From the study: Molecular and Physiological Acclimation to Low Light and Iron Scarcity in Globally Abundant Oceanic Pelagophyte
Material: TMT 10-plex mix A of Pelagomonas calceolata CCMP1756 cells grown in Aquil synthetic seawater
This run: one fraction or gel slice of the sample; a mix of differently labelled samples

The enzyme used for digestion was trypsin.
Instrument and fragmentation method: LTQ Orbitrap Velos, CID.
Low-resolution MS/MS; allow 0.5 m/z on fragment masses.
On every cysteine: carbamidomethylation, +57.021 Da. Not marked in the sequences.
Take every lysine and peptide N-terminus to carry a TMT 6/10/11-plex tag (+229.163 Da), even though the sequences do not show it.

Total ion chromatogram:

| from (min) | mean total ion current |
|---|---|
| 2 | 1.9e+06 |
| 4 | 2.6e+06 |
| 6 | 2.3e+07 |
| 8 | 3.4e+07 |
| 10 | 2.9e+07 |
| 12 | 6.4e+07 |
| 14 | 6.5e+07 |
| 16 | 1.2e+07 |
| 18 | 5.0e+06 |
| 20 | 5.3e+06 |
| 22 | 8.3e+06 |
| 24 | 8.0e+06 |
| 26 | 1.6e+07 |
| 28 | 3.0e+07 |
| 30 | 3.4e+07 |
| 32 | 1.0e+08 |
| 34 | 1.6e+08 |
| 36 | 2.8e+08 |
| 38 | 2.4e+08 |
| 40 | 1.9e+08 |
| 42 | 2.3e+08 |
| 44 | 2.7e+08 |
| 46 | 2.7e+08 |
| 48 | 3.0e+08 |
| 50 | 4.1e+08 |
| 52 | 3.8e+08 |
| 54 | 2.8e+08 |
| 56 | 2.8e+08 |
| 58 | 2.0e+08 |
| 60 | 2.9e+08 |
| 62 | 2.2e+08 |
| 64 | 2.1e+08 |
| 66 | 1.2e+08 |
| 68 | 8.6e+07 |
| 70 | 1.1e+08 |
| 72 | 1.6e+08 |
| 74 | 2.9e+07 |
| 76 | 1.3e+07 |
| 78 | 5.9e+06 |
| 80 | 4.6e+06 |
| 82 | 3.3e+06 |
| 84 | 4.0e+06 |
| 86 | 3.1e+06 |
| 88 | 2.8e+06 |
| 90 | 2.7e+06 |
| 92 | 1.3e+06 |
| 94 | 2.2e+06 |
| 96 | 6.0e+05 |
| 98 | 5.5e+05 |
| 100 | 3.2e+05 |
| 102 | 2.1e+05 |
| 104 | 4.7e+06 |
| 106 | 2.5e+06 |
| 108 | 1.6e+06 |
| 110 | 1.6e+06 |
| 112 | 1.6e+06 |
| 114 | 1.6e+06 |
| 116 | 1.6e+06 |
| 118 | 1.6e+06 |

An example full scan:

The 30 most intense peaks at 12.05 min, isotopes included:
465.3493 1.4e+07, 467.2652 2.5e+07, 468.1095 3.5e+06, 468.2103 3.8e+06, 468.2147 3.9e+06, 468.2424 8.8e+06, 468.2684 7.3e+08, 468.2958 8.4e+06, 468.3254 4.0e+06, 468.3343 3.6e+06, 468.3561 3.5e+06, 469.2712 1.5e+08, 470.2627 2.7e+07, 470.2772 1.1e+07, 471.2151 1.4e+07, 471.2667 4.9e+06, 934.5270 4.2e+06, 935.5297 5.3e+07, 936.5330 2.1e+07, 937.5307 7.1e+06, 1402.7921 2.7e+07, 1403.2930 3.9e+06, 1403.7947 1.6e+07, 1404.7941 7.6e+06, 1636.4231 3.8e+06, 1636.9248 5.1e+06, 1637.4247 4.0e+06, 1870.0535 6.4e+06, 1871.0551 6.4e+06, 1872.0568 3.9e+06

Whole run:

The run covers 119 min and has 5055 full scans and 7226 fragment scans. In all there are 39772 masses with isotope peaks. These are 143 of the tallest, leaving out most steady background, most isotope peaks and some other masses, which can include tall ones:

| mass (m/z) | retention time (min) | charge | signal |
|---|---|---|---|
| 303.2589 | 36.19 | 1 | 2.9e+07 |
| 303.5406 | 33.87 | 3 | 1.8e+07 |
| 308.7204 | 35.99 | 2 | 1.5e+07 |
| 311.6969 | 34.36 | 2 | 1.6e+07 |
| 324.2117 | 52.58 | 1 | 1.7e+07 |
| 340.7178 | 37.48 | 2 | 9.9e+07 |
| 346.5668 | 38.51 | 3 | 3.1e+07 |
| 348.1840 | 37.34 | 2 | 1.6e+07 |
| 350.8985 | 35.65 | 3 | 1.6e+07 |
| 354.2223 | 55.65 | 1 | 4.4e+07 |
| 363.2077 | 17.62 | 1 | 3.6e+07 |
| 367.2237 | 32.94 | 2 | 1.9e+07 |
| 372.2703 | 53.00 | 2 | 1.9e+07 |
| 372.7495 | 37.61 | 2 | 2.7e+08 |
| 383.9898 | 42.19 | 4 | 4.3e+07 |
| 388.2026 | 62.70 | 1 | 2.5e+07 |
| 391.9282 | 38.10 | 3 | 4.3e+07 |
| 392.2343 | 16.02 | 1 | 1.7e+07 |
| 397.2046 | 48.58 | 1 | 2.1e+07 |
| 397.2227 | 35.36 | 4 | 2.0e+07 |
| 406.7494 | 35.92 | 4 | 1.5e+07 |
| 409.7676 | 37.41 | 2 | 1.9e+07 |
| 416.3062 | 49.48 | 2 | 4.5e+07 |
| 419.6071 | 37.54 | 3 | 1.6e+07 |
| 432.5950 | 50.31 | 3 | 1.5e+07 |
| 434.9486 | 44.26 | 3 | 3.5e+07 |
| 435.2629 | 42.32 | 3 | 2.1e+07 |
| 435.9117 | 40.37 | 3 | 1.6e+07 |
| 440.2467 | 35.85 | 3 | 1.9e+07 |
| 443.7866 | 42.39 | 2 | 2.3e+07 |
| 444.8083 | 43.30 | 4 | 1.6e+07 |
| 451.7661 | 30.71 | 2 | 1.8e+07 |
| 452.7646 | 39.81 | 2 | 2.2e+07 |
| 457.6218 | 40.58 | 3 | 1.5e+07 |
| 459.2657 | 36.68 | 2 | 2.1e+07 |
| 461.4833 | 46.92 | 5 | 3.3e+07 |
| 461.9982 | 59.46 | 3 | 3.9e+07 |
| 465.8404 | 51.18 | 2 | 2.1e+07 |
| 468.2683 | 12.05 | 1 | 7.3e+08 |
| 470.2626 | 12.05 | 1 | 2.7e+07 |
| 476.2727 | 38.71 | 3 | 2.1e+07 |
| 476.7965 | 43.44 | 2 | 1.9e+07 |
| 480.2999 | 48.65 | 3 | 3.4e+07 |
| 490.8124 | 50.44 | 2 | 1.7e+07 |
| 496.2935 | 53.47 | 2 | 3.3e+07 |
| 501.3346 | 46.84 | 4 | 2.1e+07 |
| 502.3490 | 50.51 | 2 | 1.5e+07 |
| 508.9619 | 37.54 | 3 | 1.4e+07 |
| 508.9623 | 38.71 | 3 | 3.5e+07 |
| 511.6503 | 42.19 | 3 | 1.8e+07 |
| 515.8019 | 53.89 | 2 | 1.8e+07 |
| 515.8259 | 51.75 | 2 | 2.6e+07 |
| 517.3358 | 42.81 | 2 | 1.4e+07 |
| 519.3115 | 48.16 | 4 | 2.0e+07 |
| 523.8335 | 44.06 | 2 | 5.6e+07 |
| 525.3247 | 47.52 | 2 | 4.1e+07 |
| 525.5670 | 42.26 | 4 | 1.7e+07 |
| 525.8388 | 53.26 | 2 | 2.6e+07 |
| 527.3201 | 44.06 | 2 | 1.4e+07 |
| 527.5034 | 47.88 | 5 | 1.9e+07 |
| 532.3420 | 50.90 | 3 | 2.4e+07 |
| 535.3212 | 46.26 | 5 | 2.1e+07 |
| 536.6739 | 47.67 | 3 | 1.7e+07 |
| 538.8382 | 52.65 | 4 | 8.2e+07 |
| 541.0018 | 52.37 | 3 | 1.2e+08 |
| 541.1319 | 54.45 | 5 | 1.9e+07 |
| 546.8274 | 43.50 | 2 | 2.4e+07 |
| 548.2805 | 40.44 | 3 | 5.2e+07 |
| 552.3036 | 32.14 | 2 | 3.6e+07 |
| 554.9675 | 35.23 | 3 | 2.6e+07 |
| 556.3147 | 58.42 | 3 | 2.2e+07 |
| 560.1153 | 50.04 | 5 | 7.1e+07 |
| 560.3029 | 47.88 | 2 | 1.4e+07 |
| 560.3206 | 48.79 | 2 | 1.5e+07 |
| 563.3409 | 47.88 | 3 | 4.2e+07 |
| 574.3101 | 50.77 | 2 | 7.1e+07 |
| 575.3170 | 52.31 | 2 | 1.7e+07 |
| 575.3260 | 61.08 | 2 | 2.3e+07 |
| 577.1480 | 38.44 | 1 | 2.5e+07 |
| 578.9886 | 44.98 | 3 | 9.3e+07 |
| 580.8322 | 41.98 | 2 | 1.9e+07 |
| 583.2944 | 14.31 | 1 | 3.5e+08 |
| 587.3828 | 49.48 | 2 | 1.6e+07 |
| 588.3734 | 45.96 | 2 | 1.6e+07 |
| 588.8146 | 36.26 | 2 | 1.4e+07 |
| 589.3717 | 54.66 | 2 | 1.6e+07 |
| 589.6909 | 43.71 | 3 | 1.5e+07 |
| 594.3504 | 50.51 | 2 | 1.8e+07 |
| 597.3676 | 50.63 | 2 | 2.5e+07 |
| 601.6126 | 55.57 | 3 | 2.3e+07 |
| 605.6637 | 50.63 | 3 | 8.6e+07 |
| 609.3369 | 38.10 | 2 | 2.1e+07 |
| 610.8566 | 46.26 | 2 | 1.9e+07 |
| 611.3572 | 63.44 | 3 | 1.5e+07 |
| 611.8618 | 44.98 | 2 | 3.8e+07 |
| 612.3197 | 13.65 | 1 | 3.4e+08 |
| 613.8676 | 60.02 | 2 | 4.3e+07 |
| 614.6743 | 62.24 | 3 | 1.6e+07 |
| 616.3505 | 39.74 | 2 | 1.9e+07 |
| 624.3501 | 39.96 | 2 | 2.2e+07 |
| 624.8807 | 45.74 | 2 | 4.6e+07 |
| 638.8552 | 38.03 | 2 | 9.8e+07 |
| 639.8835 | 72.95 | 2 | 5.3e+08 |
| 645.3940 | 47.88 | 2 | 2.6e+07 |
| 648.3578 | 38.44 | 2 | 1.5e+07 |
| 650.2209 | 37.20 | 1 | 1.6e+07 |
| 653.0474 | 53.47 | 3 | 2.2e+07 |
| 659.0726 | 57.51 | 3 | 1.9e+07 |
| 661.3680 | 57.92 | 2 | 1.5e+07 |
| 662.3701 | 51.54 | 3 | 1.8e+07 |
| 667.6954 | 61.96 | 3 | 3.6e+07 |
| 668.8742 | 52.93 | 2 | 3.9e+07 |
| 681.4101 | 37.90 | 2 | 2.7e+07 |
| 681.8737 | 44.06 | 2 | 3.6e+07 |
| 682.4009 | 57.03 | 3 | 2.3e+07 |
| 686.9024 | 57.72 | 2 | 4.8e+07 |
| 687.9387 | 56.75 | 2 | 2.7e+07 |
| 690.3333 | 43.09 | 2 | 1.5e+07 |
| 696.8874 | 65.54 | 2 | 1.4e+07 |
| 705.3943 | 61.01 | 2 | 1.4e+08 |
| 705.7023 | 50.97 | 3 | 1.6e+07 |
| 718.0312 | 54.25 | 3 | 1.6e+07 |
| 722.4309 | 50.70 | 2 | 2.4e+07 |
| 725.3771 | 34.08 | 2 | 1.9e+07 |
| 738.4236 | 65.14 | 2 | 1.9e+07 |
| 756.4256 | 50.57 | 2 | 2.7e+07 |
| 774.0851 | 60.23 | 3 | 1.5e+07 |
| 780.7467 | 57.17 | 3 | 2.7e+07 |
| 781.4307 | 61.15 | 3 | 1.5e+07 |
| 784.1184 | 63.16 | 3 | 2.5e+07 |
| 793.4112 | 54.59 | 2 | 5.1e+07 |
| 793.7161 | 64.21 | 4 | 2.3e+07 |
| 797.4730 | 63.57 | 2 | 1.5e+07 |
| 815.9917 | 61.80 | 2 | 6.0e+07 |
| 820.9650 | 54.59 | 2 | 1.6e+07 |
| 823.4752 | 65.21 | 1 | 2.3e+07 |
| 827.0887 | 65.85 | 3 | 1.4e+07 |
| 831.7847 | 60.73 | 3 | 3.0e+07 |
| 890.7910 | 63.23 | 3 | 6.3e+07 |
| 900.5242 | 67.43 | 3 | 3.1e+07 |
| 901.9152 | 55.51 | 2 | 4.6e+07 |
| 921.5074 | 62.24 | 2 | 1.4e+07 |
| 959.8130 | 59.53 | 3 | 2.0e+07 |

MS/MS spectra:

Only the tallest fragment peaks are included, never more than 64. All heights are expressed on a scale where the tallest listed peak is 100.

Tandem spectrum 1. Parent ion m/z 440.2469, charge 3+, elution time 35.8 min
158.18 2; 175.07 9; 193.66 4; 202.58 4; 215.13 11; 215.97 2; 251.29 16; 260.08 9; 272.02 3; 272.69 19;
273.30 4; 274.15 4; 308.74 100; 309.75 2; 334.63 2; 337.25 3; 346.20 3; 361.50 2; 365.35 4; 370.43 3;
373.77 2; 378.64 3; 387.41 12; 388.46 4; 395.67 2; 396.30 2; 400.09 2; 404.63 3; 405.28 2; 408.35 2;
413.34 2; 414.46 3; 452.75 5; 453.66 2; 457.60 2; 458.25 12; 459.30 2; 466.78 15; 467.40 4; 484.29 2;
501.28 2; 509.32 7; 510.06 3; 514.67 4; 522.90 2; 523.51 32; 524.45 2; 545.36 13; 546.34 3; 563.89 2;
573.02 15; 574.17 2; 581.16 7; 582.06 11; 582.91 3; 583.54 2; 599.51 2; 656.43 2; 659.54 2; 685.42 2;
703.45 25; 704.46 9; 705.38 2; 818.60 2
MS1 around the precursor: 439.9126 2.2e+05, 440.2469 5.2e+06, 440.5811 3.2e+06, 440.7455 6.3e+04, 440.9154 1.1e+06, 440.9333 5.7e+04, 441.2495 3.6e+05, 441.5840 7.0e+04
Candidate peptides:
#1 RDDGTSALVR (firm, 99%)
From: Uncharacterized protein (PECAL_5P24030, A0A8J2SX54)
Peak assignments: 308.74: b3(2+), 523.51: b8(2+), 703.45: y7, 251.29: b2(2+), 466.78: b7(2+), 573.02: b9(2+), 545.36: y5, 458.25: y4, 387.41: y3, 704.46: y7 isotope, 175.07: y1, 273.30: y5(2+), 388.46: y3 isotope, 546.34: y5 isotope, 685.42: y7-H2O, 501.28: b2, 484.29: b2-NH3, 459.30: y4 isotope

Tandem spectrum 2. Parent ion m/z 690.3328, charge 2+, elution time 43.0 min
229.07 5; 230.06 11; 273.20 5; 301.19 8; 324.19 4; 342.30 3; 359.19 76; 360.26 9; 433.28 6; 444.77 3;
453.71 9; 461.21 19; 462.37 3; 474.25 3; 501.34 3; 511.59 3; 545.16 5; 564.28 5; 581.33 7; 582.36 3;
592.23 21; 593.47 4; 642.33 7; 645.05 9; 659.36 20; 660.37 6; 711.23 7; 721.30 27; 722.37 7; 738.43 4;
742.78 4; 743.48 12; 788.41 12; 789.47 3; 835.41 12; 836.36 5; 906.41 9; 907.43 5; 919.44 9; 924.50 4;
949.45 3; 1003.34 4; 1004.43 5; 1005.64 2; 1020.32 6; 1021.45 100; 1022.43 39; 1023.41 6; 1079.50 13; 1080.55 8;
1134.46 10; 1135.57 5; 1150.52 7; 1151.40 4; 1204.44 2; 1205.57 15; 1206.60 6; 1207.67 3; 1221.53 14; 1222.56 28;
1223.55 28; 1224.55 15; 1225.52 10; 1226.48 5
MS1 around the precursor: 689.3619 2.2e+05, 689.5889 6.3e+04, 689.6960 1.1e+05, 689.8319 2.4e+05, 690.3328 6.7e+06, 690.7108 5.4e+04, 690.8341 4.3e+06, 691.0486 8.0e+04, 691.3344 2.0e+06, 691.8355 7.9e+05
Candidate peptides:
#1 ACMENADLAR (firm, 99%)
From: Large ribosomal subunit protein uL4 C-terminal domain-containing protein (PECAL_5P07930, A0A8J2SYK0)
Peak assignments: 1021.45: b7, 359.19: y3, 1022.43: b7 isotope, 721.30: b4, 592.23: b3, 659.36: y6, 461.21: b2, 1205.57: b9, 1079.50: y9, 835.41: b5, 788.41: y7, 1134.46: b8, 919.44: y8, 360.26: y3 isotope, 906.41: b6, 301.19: b1, 1080.55: y9 isotope, 642.33: y6-NH3, 722.37: b4 isotope, 660.37: y6 isotope, 1206.60: b9 isotope, 433.28: a2, 229.07: y2-NH3, 1135.57: b8 isotope, 836.36: b5 isotope, 1004.43: b7-NH3, 907.43: b6 isotope, 564.28: a3, 1003.34: b7-H2O, 462.37: b2 isotope, 342.30: y3-NH3, 474.25: y4, 789.47: y7 isotope

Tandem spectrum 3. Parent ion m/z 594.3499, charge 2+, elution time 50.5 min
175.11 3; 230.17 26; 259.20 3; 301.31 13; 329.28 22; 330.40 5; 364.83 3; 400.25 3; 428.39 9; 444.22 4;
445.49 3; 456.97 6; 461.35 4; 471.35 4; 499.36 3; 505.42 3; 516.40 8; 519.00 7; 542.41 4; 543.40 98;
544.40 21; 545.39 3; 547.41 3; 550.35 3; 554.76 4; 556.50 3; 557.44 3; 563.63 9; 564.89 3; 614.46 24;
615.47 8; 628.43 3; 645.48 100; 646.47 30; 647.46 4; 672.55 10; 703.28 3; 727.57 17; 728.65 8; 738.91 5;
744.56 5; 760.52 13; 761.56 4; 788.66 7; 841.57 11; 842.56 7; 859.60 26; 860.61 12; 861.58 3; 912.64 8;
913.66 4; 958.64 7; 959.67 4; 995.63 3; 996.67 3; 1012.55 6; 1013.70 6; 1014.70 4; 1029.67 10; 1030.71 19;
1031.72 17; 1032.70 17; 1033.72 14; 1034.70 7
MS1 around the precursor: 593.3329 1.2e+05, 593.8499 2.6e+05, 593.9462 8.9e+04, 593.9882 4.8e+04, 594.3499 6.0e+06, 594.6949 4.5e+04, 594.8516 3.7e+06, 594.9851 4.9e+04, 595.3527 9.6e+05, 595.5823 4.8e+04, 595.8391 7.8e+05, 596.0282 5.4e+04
Candidate peptides:
#1 VVDALNATR (firm, 99%)
From: Uncharacterized protein (PECAL_4P08240, A0A8J2WZB5)
Peak assignments: 645.48: y6, 543.40: b3, 646.47: y6 isotope, 859.60: y8, 614.46: b4, 329.28: b1, 544.40: b3 isotope, 727.57: b5, 301.31: a1, 760.52: y7, 860.61: y8 isotope, 841.57: b6, 428.39: b2, 615.47: b4 isotope, 728.65: b5 isotope, 912.64: b7, 1013.70: b8, 1014.70: b8 isotope, 444.22: y4-NH3, 761.56: y7 isotope, 913.66: b7 isotope, 461.35: y4, 259.20: y2-NH3, 996.67: b8-NH3, 175.11: y1, 628.43: y6-NH3, 557.44: y5-NH3, 995.63: b8-H2O, 556.50: y5-H2O

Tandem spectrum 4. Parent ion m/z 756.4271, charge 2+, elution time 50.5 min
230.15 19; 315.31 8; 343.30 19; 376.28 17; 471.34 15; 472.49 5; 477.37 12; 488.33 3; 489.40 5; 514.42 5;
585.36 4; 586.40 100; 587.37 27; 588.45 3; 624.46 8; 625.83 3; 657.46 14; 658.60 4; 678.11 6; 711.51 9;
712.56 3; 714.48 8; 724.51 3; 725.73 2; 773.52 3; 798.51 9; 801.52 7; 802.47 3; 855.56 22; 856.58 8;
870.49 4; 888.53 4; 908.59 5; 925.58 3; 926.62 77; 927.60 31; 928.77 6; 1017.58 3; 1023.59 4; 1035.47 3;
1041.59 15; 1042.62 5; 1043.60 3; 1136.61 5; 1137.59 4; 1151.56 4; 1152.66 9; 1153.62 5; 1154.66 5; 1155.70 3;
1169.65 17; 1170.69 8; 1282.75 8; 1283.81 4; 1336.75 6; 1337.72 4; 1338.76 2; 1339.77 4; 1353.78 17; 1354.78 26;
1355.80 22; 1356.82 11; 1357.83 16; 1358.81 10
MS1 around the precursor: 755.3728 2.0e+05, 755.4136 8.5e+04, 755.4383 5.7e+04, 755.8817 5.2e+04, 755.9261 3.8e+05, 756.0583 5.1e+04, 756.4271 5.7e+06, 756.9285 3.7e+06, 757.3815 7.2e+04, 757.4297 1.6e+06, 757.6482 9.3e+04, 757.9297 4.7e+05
Candidate peptides:
#1 IQDAGSSFTK (firm, 99%)
From: Cation-transporting P-type ATPase N-terminal domain-containing protein (PECAL_6P04890, A0A8J2T1N8)
Peak assignments: 586.40: b3, 926.62: y7, 927.60: y7 isotope, 587.37: b3 isotope, 855.56: y6, 343.30: b1, 376.28: y1, 1169.65: y9, 471.34: b2, 1041.59: y8, 657.46: b4, 477.37: y2, 711.51: y4, 1152.66: y9-NH3, 798.51: y5, 624.46: y3, 315.31: a1, 1170.69: y9 isotope, 714.48: b5, 856.58: y6 isotope, 801.52: b6, 1042.62: y8 isotope, 1153.62: y9-NH3 isotope, 472.49: b2 isotope, 1136.61: b9, 908.59: y7-H2O, 658.60: b4 isotope, 585.36: y9(2+), 888.53: b7, 1137.59: b9 isotope, 870.49: b7-H2O, 1151.56: y9-H2O, 1023.59: y8-H2O, 1035.47: b8, 712.56: y4 isotope, 1017.58: b8-H2O, 773.52: a6, 802.47: b6 isotope

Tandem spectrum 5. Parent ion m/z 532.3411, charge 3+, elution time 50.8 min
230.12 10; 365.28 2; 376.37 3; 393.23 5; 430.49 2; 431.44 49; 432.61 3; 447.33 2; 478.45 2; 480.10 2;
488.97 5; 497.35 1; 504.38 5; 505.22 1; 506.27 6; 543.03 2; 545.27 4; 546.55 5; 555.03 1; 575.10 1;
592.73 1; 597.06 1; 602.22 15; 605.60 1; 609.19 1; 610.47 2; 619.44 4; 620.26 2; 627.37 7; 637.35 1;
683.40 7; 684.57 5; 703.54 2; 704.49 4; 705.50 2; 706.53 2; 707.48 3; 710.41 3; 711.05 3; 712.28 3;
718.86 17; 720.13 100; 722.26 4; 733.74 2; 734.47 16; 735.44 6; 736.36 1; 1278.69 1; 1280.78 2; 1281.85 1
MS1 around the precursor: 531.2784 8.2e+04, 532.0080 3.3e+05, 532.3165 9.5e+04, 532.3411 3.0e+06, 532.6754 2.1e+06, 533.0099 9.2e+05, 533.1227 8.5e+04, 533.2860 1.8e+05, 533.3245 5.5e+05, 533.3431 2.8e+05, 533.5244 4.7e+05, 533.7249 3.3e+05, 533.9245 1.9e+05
Candidate peptides:
#1 YLLDKGAK (firm, 99%)
From: Phosphoglycerate kinase (PCAL00307_LOCUS12617, A0A7S4E910)
Peak assignments: 431.44: y4(2+), 734.47: b4, 602.22: y7(2+), 735.44: b4 isotope, 506.27: b2, 393.23: b1, 546.55: b5(2+), 488.97: y5(2+), 504.38: y3, 619.44: b3, 545.27: y6(2+), 376.37: y1, 620.26: b3 isotope, 505.22: y3 isotope

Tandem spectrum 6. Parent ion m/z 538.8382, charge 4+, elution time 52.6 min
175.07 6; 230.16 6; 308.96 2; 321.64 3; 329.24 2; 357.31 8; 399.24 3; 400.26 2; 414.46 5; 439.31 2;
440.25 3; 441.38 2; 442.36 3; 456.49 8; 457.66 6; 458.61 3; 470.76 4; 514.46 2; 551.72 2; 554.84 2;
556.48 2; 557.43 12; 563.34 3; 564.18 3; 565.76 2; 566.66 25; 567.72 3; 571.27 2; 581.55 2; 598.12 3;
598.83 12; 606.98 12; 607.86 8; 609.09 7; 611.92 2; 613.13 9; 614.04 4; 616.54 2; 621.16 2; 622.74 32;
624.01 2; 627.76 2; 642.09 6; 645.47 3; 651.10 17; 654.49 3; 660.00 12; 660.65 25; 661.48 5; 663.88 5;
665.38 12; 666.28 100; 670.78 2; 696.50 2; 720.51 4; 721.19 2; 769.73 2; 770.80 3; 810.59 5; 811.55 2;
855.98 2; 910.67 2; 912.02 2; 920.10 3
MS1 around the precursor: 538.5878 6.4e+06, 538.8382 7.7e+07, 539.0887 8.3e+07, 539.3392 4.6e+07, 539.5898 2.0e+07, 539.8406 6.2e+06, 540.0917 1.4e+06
Candidate peptides:
#1 VLRDNIQGITKPAIR (firm, 99%)
From: Histone H4 (PCAL00307_LOCUS446, A0A7S3ZJB1)
Peak assignments: 622.74: b13(3+), 566.66: b11(3+), 606.98: y9(2+), 456.49: y4, 810.59: b5-NH3, 442.36: b2, 514.46: y7(2+), 670.78: b10(2+), 811.55: b5-NH3 isotope, 329.24: b1

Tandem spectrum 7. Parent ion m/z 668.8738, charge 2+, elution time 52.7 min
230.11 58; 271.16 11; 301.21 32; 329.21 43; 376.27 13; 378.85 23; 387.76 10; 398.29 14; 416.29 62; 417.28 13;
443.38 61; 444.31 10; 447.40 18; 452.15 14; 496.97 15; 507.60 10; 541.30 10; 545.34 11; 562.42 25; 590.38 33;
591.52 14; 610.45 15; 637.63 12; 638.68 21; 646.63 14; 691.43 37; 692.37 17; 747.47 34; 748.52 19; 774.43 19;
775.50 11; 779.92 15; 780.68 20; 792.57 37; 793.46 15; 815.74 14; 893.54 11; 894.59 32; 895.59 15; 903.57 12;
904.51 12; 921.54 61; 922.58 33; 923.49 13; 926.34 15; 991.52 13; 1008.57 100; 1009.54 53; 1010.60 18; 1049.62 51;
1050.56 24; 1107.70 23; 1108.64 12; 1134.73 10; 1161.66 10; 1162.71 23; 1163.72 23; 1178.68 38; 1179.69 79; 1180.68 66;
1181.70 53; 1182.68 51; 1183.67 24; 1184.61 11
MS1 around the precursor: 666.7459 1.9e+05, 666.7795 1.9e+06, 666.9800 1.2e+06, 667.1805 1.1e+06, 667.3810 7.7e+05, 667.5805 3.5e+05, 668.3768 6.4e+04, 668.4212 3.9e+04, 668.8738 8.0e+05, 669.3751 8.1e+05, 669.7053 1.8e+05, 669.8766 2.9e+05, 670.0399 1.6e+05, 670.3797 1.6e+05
Candidate peptides:
#1 VNFTTEQLR (firm, 99%)
From: Tr-type G domain-containing protein (PECAL_5P09360, A0A8J2X5M9)
Peak assignments: 1008.57: y8, 416.29: y3, 921.54: b6, 443.38: b2, 1009.54: y8 isotope, 1049.62: b7, 329.21: b1, 691.43: b4, 792.57: b5, 747.47: y6, 590.38: b3, 922.58: b6 isotope, 301.21: a1, 894.59: y7, 562.42: a3, 1050.56: b7 isotope, 1162.71: b8, 748.52: y6 isotope, 774.43: b5-H2O, 692.37: b4 isotope, 895.59: y7 isotope, 793.46: b5 isotope, 398.29: y3-H2O, 591.52: b3 isotope, 991.52: y8-NH3, 417.28: y3 isotope, 904.51: b6-NH3, 903.57: b6-H2O, 545.34: y4, 893.54: a6, 1134.73: a8, 444.31: b2 isotope

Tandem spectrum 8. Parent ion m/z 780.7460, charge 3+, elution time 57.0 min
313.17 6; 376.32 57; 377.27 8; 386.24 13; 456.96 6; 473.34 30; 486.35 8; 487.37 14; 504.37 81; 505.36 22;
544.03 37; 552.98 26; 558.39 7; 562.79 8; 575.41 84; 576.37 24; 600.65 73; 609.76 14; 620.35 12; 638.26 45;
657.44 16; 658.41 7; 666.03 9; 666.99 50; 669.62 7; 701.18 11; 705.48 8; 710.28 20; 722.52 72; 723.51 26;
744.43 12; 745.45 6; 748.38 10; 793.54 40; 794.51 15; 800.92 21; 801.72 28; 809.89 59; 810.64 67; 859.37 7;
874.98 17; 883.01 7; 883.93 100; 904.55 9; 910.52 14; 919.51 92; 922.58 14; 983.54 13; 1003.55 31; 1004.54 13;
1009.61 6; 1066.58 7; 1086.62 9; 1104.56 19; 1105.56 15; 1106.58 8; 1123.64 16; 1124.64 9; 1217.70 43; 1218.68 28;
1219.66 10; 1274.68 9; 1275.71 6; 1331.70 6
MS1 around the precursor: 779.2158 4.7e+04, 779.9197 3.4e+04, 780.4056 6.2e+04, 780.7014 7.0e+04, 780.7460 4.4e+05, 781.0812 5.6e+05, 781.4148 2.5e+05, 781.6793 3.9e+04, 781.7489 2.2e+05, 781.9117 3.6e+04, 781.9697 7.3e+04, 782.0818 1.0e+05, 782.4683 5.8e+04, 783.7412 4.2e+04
Candidate peptides:
#1 GVSPSSCVTLGGSEAFAQK (firm, 99%)
From: Uncharacterized protein (PCAL00307_LOCUS6637, A0A7S4E5T7)
Peak assignments: 883.93: b16(2+), 575.41: y3, 504.37: y2, 722.52: y4, 809.89: b15(2+), 376.32: y1, 638.26: b11(2+), 1217.70: b10, 793.54: y5, 544.03: b9-H2O(2+), 1003.55: b8, 473.34: b3, 1218.68: b10 isotope, 552.98: b9(2+), 723.51: y4 isotope, 576.37: y3 isotope, 505.36: y2 isotope, 800.92: b15-H2O(2+), 1104.56: b9, 657.44: b5, 1123.64: y9, 1105.56: b9 isotope, 794.51: y5 isotope, 922.58: y6, 609.76: b10(2+) or y10-H2O(2+), 487.37: y2-NH3, 386.24: b2, 1004.54: b8 isotope, 744.43: b6, 701.18: b13-H2O(2+), 904.55: b7 or y6-H2O, 1086.62: b9-H2O, 1124.64: y9 isotope, 1274.68: b11, 705.48: y4-NH3, 486.35: y2-H2O, 562.79: y9(2+), 377.27: y1 isotope, 1066.58: y8, 658.41: b5 isotope, 669.62: y11(2+), 558.39: y3-NH3, 1009.61: y7, 1331.70: b12, 745.45: b6 isotope, 1275.71: b11 isotope

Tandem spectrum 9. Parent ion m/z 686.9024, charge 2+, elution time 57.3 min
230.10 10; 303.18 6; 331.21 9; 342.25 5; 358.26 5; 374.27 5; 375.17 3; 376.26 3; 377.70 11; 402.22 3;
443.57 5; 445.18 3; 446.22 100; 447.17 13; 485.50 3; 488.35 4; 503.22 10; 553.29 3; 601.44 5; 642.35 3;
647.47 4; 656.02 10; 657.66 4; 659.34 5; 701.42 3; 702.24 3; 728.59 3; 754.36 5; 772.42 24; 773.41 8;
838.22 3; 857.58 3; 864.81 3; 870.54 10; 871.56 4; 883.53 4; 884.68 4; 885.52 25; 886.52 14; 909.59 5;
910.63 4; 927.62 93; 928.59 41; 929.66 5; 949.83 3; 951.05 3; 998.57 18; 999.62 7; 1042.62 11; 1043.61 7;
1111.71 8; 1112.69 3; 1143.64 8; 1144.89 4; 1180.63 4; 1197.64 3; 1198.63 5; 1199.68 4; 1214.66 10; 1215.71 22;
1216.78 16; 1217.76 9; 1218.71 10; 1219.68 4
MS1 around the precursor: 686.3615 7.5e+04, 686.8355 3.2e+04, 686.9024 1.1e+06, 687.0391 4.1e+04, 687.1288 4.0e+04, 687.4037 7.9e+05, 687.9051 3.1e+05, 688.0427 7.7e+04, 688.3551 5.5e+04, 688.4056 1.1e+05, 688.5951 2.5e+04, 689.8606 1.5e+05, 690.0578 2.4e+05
Candidate peptides:
#1 TDGPTALILSR (firm, 99%)
From: transketolase (PCAL00307_LOCUS8523, A0A7S4E6F1)
Peak assignments: 446.22: b2, 927.62: y9, 928.59: y9 isotope, 885.52: b7, 772.42: b6, 998.57: b8, 886.52: b7 isotope, 447.17: b2 isotope, 1042.62: y10, 870.54: y8, 503.22: b3, 331.21: b1, 1111.71: b9, 999.62: b8 isotope, 1043.61: y10 isotope, 303.18: a1, 358.26: y3-NH3, 909.59: y9-H2O, 1198.63: b10, 601.44: y5, 754.36: b6-H2O, 488.35: y4, 1199.68: b10 isotope, 1180.63: b10-H2O, 871.56: y8 isotope, 1112.69: b9 isotope, 701.42: b5

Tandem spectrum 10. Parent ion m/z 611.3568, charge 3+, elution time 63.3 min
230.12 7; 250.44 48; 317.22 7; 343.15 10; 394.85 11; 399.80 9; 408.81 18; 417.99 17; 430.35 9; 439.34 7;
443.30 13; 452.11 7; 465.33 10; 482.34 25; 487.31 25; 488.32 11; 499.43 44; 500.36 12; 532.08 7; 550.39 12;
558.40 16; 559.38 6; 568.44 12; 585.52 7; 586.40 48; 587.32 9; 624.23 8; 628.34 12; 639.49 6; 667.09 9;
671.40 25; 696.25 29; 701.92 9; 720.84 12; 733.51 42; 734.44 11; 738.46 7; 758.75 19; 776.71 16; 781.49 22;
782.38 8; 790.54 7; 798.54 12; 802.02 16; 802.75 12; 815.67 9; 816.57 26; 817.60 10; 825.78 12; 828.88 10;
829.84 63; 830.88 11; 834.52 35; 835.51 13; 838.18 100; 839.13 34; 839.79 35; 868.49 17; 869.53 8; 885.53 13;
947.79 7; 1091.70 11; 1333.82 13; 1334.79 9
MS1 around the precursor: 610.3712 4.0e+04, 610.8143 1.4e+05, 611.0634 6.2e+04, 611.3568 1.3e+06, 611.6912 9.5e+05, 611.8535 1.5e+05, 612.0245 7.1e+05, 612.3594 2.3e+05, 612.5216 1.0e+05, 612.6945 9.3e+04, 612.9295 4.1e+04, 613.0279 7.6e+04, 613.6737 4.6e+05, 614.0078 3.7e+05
Candidate peptides:
#1 SLGVFTLSGIEPARR (firm, 99%)
From: Heat shock protein 70 (PCAL00307_LOCUS15665, A0A7S4A1B9)
Peak assignments: 829.84: b14(2+), 250.44: y4(2+), 586.40: b4, 499.43: y4, 733.51: b5, 834.52: b6, 816.57: b6-H2O, 482.34: y4-NH3, 487.31: b3, 781.49: y7-NH3, 758.75: y14(2+), 417.99: b6(2+), 868.49: y8-NH3, 558.40: a4, 885.53: y8, 1333.82: b11, 443.30: y8(2+), 835.51: b6 isotope, 500.36: y4 isotope, 628.34: y5, 550.39: y10(2+), 798.54: y7, 568.44: b4-H2O, 734.44: b5 isotope, 1091.70: b9, 488.32: b3 isotope, 465.33: b7-H2O(2+), 817.60: b6-H2O isotope, 399.80: y7(2+), 1334.79: b11 isotope, 587.32: b4 isotope, 430.35: b2, 701.92: y13(2+), 624.23: y11(2+), 869.53: y8-NH3 isotope, 782.38: y7-NH3 isotope, 947.79: b7, 317.22: b1

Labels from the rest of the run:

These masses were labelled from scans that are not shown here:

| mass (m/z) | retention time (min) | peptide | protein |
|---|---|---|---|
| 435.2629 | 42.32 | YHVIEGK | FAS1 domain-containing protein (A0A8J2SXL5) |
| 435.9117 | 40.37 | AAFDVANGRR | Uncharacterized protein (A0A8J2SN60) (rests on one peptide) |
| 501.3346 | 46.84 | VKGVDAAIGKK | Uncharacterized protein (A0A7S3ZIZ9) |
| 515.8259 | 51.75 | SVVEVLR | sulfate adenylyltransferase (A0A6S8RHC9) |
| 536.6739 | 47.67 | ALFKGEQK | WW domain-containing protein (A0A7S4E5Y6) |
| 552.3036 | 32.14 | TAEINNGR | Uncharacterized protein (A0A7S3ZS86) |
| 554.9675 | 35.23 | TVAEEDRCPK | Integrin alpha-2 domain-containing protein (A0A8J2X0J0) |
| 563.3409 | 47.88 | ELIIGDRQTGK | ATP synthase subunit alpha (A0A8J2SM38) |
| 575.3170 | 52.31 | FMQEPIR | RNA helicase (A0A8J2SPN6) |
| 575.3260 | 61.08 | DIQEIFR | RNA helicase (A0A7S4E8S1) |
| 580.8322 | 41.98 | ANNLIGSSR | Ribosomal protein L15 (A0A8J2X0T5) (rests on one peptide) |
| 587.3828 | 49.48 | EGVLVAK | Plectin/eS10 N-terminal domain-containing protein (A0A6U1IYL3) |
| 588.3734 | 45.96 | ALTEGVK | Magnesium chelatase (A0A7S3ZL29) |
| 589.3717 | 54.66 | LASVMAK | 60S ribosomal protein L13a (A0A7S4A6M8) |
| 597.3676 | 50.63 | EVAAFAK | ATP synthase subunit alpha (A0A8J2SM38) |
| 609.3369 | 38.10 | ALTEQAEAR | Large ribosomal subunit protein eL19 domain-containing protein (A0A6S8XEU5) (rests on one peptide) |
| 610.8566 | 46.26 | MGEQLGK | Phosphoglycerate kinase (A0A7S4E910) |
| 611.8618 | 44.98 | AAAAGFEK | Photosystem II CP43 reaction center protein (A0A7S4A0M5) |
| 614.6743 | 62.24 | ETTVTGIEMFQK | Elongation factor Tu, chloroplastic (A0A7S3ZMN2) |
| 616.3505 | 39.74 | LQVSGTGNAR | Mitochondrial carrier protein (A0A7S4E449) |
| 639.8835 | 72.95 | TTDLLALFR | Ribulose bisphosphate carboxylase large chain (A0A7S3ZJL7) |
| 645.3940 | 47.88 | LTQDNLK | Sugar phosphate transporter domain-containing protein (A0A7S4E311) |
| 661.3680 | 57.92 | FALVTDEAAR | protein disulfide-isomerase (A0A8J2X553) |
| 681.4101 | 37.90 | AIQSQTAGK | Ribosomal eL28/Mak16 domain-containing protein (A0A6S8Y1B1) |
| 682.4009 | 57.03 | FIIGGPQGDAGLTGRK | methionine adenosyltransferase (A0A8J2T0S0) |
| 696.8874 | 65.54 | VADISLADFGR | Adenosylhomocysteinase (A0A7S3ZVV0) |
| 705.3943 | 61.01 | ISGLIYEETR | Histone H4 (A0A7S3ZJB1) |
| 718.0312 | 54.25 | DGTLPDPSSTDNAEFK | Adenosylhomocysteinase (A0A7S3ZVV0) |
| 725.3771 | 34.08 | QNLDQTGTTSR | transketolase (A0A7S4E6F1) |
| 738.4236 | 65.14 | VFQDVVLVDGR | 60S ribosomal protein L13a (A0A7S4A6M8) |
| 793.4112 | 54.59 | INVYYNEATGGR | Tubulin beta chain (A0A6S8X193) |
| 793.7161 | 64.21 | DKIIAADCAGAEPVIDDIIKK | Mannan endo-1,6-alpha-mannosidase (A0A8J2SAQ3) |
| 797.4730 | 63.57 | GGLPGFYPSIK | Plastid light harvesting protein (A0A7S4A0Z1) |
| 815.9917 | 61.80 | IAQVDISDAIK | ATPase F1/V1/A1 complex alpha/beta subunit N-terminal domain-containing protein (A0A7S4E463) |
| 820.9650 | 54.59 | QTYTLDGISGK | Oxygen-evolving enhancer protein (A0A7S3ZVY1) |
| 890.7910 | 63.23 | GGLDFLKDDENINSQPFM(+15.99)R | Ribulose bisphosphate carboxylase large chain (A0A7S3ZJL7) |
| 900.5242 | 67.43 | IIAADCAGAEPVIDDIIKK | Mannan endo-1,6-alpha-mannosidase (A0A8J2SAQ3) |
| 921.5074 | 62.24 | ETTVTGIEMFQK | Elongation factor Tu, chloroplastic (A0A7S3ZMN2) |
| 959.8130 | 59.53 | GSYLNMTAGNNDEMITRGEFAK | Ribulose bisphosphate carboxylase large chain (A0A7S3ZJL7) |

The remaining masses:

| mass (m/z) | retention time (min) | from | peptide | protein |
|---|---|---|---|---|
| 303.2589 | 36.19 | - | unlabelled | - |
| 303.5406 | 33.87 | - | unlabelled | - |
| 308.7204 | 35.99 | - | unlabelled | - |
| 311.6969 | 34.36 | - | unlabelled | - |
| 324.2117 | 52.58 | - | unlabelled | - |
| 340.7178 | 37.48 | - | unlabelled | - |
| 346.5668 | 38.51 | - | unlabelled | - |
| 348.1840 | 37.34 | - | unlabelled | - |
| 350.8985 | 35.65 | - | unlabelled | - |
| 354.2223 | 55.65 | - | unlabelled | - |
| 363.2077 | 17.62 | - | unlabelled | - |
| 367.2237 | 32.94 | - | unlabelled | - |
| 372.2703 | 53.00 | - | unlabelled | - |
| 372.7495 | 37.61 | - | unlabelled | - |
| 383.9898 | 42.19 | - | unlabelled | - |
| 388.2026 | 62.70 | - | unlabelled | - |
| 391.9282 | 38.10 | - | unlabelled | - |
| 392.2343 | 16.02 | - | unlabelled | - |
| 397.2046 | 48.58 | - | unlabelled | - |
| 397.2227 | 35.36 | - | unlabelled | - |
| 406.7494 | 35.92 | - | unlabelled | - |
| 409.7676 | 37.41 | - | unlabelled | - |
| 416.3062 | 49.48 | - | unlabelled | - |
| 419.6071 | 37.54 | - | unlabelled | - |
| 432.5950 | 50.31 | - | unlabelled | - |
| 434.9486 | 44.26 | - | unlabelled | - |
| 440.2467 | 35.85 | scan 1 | RDDGTSALVR | Uncharacterized protein (A0A8J2SX54) |
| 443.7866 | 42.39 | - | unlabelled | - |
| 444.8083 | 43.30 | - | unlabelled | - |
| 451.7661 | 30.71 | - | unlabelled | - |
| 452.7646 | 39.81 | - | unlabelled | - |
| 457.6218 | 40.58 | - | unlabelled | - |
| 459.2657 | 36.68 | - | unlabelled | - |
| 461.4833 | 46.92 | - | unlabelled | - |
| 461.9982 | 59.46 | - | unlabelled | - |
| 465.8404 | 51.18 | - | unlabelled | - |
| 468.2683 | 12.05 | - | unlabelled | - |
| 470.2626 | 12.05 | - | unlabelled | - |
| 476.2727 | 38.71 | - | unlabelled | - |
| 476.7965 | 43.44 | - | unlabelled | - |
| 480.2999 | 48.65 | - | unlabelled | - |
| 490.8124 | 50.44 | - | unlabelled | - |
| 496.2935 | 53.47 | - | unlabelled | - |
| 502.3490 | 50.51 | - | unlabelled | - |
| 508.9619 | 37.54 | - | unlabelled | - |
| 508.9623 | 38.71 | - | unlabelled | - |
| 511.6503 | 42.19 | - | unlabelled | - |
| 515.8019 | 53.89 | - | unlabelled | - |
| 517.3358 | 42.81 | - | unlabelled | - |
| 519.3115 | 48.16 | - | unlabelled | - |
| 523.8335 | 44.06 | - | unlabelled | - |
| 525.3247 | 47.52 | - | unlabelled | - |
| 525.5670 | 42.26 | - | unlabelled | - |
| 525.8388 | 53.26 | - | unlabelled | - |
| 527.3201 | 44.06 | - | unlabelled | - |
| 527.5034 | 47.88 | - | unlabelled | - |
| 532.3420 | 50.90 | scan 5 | YLLDKGAK | Phosphoglycerate kinase (A0A7S4E910) |
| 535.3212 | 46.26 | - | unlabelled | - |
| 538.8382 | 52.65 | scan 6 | VLRDNIQGITKPAIR | Histone H4 (A0A7S3ZJB1) |
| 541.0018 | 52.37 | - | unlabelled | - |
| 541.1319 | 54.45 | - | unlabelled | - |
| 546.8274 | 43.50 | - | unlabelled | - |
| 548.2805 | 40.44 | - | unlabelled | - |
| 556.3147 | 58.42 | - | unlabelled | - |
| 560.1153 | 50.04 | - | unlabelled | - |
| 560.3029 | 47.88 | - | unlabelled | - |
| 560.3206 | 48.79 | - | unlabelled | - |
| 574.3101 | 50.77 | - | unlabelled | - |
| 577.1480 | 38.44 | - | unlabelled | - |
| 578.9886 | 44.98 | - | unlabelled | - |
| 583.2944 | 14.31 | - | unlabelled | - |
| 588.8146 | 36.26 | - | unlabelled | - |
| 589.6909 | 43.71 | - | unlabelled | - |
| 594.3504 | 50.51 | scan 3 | VVDALNATR | Uncharacterized protein (A0A8J2WZB5) |
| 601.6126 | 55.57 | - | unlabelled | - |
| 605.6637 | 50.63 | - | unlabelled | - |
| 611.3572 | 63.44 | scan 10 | SLGVFTLSGIEPARR | Heat shock protein 70 (A0A7S4A1B9) |
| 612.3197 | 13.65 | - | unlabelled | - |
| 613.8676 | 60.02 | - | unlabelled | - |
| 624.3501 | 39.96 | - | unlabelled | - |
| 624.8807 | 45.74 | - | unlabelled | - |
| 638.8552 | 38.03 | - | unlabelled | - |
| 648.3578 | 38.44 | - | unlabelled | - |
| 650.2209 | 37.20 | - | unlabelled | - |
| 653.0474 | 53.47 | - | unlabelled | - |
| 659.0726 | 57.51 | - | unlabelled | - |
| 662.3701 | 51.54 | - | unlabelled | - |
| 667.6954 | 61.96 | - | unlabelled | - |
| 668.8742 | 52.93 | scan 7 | VNFTTEQLR | Tr-type G domain-containing protein (A0A8J2X5M9) |
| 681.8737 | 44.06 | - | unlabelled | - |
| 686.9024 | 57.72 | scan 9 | TDGPTALILSR | transketolase (A0A7S4E6F1) |
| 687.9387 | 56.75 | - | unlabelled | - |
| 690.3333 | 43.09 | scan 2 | ACMENADLAR | Large ribosomal subunit protein uL4 C-terminal domain-containing protein (A0A8J2SYK0) |
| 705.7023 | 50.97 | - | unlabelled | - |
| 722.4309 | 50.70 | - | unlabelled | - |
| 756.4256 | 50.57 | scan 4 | IQDAGSSFTK | Cation-transporting P-type ATPase N-terminal domain-containing protein (A0A8J2T1N8) |
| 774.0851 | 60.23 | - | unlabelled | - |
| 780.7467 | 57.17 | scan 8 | GVSPSSCVTLGGSEAFAQK | Uncharacterized protein (A0A7S4E5T7) |
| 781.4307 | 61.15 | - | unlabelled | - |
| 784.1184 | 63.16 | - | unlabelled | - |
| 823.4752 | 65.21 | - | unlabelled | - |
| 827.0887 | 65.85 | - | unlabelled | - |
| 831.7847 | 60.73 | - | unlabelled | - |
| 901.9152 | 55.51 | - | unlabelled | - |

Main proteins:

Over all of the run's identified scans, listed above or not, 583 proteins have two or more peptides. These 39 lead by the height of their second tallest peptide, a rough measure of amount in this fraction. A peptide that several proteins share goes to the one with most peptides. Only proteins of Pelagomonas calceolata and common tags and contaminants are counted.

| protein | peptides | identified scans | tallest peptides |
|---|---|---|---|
| Histone H4 (PCAL00307_LOCUS446, A0A7S3ZJB1) | 4 | 8 | 1.4e+08 8.2e+07 6.6e+06 |
| Ribulose bisphosphate carboxylase large chain (PCAL00307_LOCUS749, A0A7S3ZJL7) | 19 | 41 | 5.3e+08 6.3e+07 2.0e+07 |
| ATP synthase subunit alpha (PECAL_4P00780, A0A8J2SM38) | 8 | 8 | 4.2e+07 2.5e+07 2.3e+06 |
| Mannan endo-1,6-alpha-mannosidase (PECAL_2P09050, A0A8J2SAQ3) | 4 | 6 | 3.1e+07 2.3e+07 1.0e+06 |
| Phosphoglycerate kinase (PCAL00307_LOCUS12617, A0A7S4E910) | 7 | 9 | 2.4e+07 1.9e+07 3.0e+06 |
| transketolase (PCAL00307_LOCUS8523, A0A7S4E6F1) | 8 | 8 | 4.8e+07 1.9e+07 2.5e+06 |
| 60S ribosomal protein L13a (PCAL00307_LOCUS20753, A0A7S4A6M8) | 5 | 5 | 1.9e+07 1.6e+07 4.7e+06 |
| Heat shock protein 70 (PCAL00307_LOCUS15665, A0A7S4A1B9) | 8 | 8 | 1.5e+07 1.4e+07 9.2e+06 |
| Tr-type G domain-containing protein (PECAL_5P09360, A0A8J2X5M9) | 7 | 7 | 3.9e+07 1.4e+07 2.8e+06 |
| Adenosylhomocysteinase (PCAL00307_LOCUS10889, A0A7S3ZVV0) | 5 | 6 | 1.6e+07 1.4e+07 1.2e+07 |
| Endoplasmic reticulum chaperone BIP (PECAL_1P02760, A0A8J2S8D5) | 5 | 6 | 1.9e+07 1.3e+07 2.6e+06 |
| RNA helicase (PECAL_3P18410, A0A8J2SPN6) | 4 | 4 | 1.7e+07 1.2e+07 2.4e+06 |
| Uncharacterized protein (PECAL_5P24030, A0A8J2SX54) | 9 | 12 | 1.9e+07 1.0e+07 8.8e+06 |
| sulfate adenylyltransferase (PCAL00307_LOCUS3003, A0A6S8RHC9) | 4 | 5 | 2.6e+07 1.0e+07 1.9e+06 |
| Large ribosomal subunit protein uL4 C-terminal domain-containing protein (PECAL_5P07930, A0A8J2SYK0) | 2 | 3 | 1.5e+07 8.8e+06 |
| Cation-transporting P-type ATPase N-terminal domain-containing protein (PECAL_6P04890, A0A8J2T1N8) | 12 | 15 | 2.7e+07 8.3e+06 5.6e+06 |
| Uncharacterized protein (PCAL00307_LOCUS5367, A0A6U1KLQ8) | 4 | 5 | 9.2e+06 8.1e+06 3.3e+06 |
| Photosystem II CP43 reaction center protein (PCAL00307_LOCUS15663, A0A7S4A0M5) | 2 | 2 | 3.8e+07 7.7e+06 |
| Large ribosomal subunit protein uL23 N-terminal domain-containing protein (PCAL00307_LOCUS3447, A0A6U1J6R7) | 4 | 4 | 8.7e+06 7.6e+06 1.0e+06 |
| Plastid light harvesting protein (PECAL_1P24180, A0A8J2S753) | 4 | 4 | 9.9e+06 7.5e+06 5.5e+05 |
| Plectin/eS10 N-terminal domain-containing protein (PCAL00307_LOCUS22697, A0A6U1IYL3) | 2 | 4 | 1.6e+07 7.0e+06 |
| Histone H2A (PCAL00307_LOCUS6656, A0A6U1LPG8) | 2 | 3 | 8.0e+06 6.6e+06 |
| Glycine cleavage system P protein (PCAL00307_LOCUS17390, A0A7S4A344) | 3 | 3 | 7.1e+06 6.5e+06 1.8e+06 |
| Chaperone DnaK (PECAL_4P13820, A0A8J2SSY5) | 5 | 5 | 1.3e+07 6.1e+06 2.7e+06 |
| Clathrin heavy chain (PECAL_2P25400, A0A8J2SD23) | 6 | 7 | 7.0e+06 6.0e+06 3.8e+06 |
| Uncharacterized protein (PCAL00307_LOCUS65, A0A7S3ZIZ9) | 5 | 5 | 2.1e+07 6.0e+06 3.4e+06 |
| Cell division cycle protein 48 (PECAL_2P16270, A0A8J2WV58) | 8 | 11 | 6.3e+06 5.8e+06 5.5e+06 |
| H(+)-exporting diphosphatase (PECAL_2P14080, A0A8J2SDE3) | 2 | 4 | 5.9e+06 5.8e+06 |
| Uncharacterized protein (PECAL_4P08240, A0A8J2WZB5) | 6 | 10 | 1.8e+07 5.4e+06 5.4e+06 |
| UDP-glucose 6-dehydrogenase (PCAL00307_LOCUS2929, A0A7S3ZM88) | 8 | 8 | 8.4e+06 5.4e+06 4.2e+06 |
| Tryptophan synthase beta chain-like PALP domain-containing protein (PECAL_2P12200, A0A8J2WTY2) | 7 | 10 | 5.7e+06 5.3e+06 1.2e+06 |
| Uncharacterized protein (PECAL_6P08700, A0A8J2X4P5) | 2 | 2 | 6.2e+06 5.3e+06 |
| ATP synthase subunit beta (PECAL_5P13680, A0A8J2STP4) | 5 | 8 | 5.6e+06 5.0e+06 3.6e+06 |
| 40S ribosomal protein S3a (PCAL00307_LOCUS13193, A0A7S4E908) | 4 | 6 | 6.1e+06 5.0e+06 3.7e+06 |
| Clp R domain-containing protein (PCAL00307_LOCUS1198, A0A7S3ZK17) | 7 | 9 | 1.2e+07 4.9e+06 2.4e+06 |
| 3-isopropylmalate dehydrogenase (PECAL_3P09430, A0A8J2SN30) | 2 | 2 | 7.2e+06 4.8e+06 |
| Acetohydroxy-acid reductoisomerase (PCAL00307_LOCUS5007, A0A7S4E4Z7) | 6 | 6 | 8.1e+06 4.6e+06 4.4e+06 |
| Tubulin beta chain (PCAL00307_LOCUS15968, A0A6S8X193) | 8 | 11 | 5.1e+07 4.0e+06 2.9e+06 |
| Photosystem II CP47 reaction center protein (PCAL00307_LOCUS18844, A0A7S4ECA0) | 4 | 4 | 4.8e+06 4.0e+06 8.8e+05 |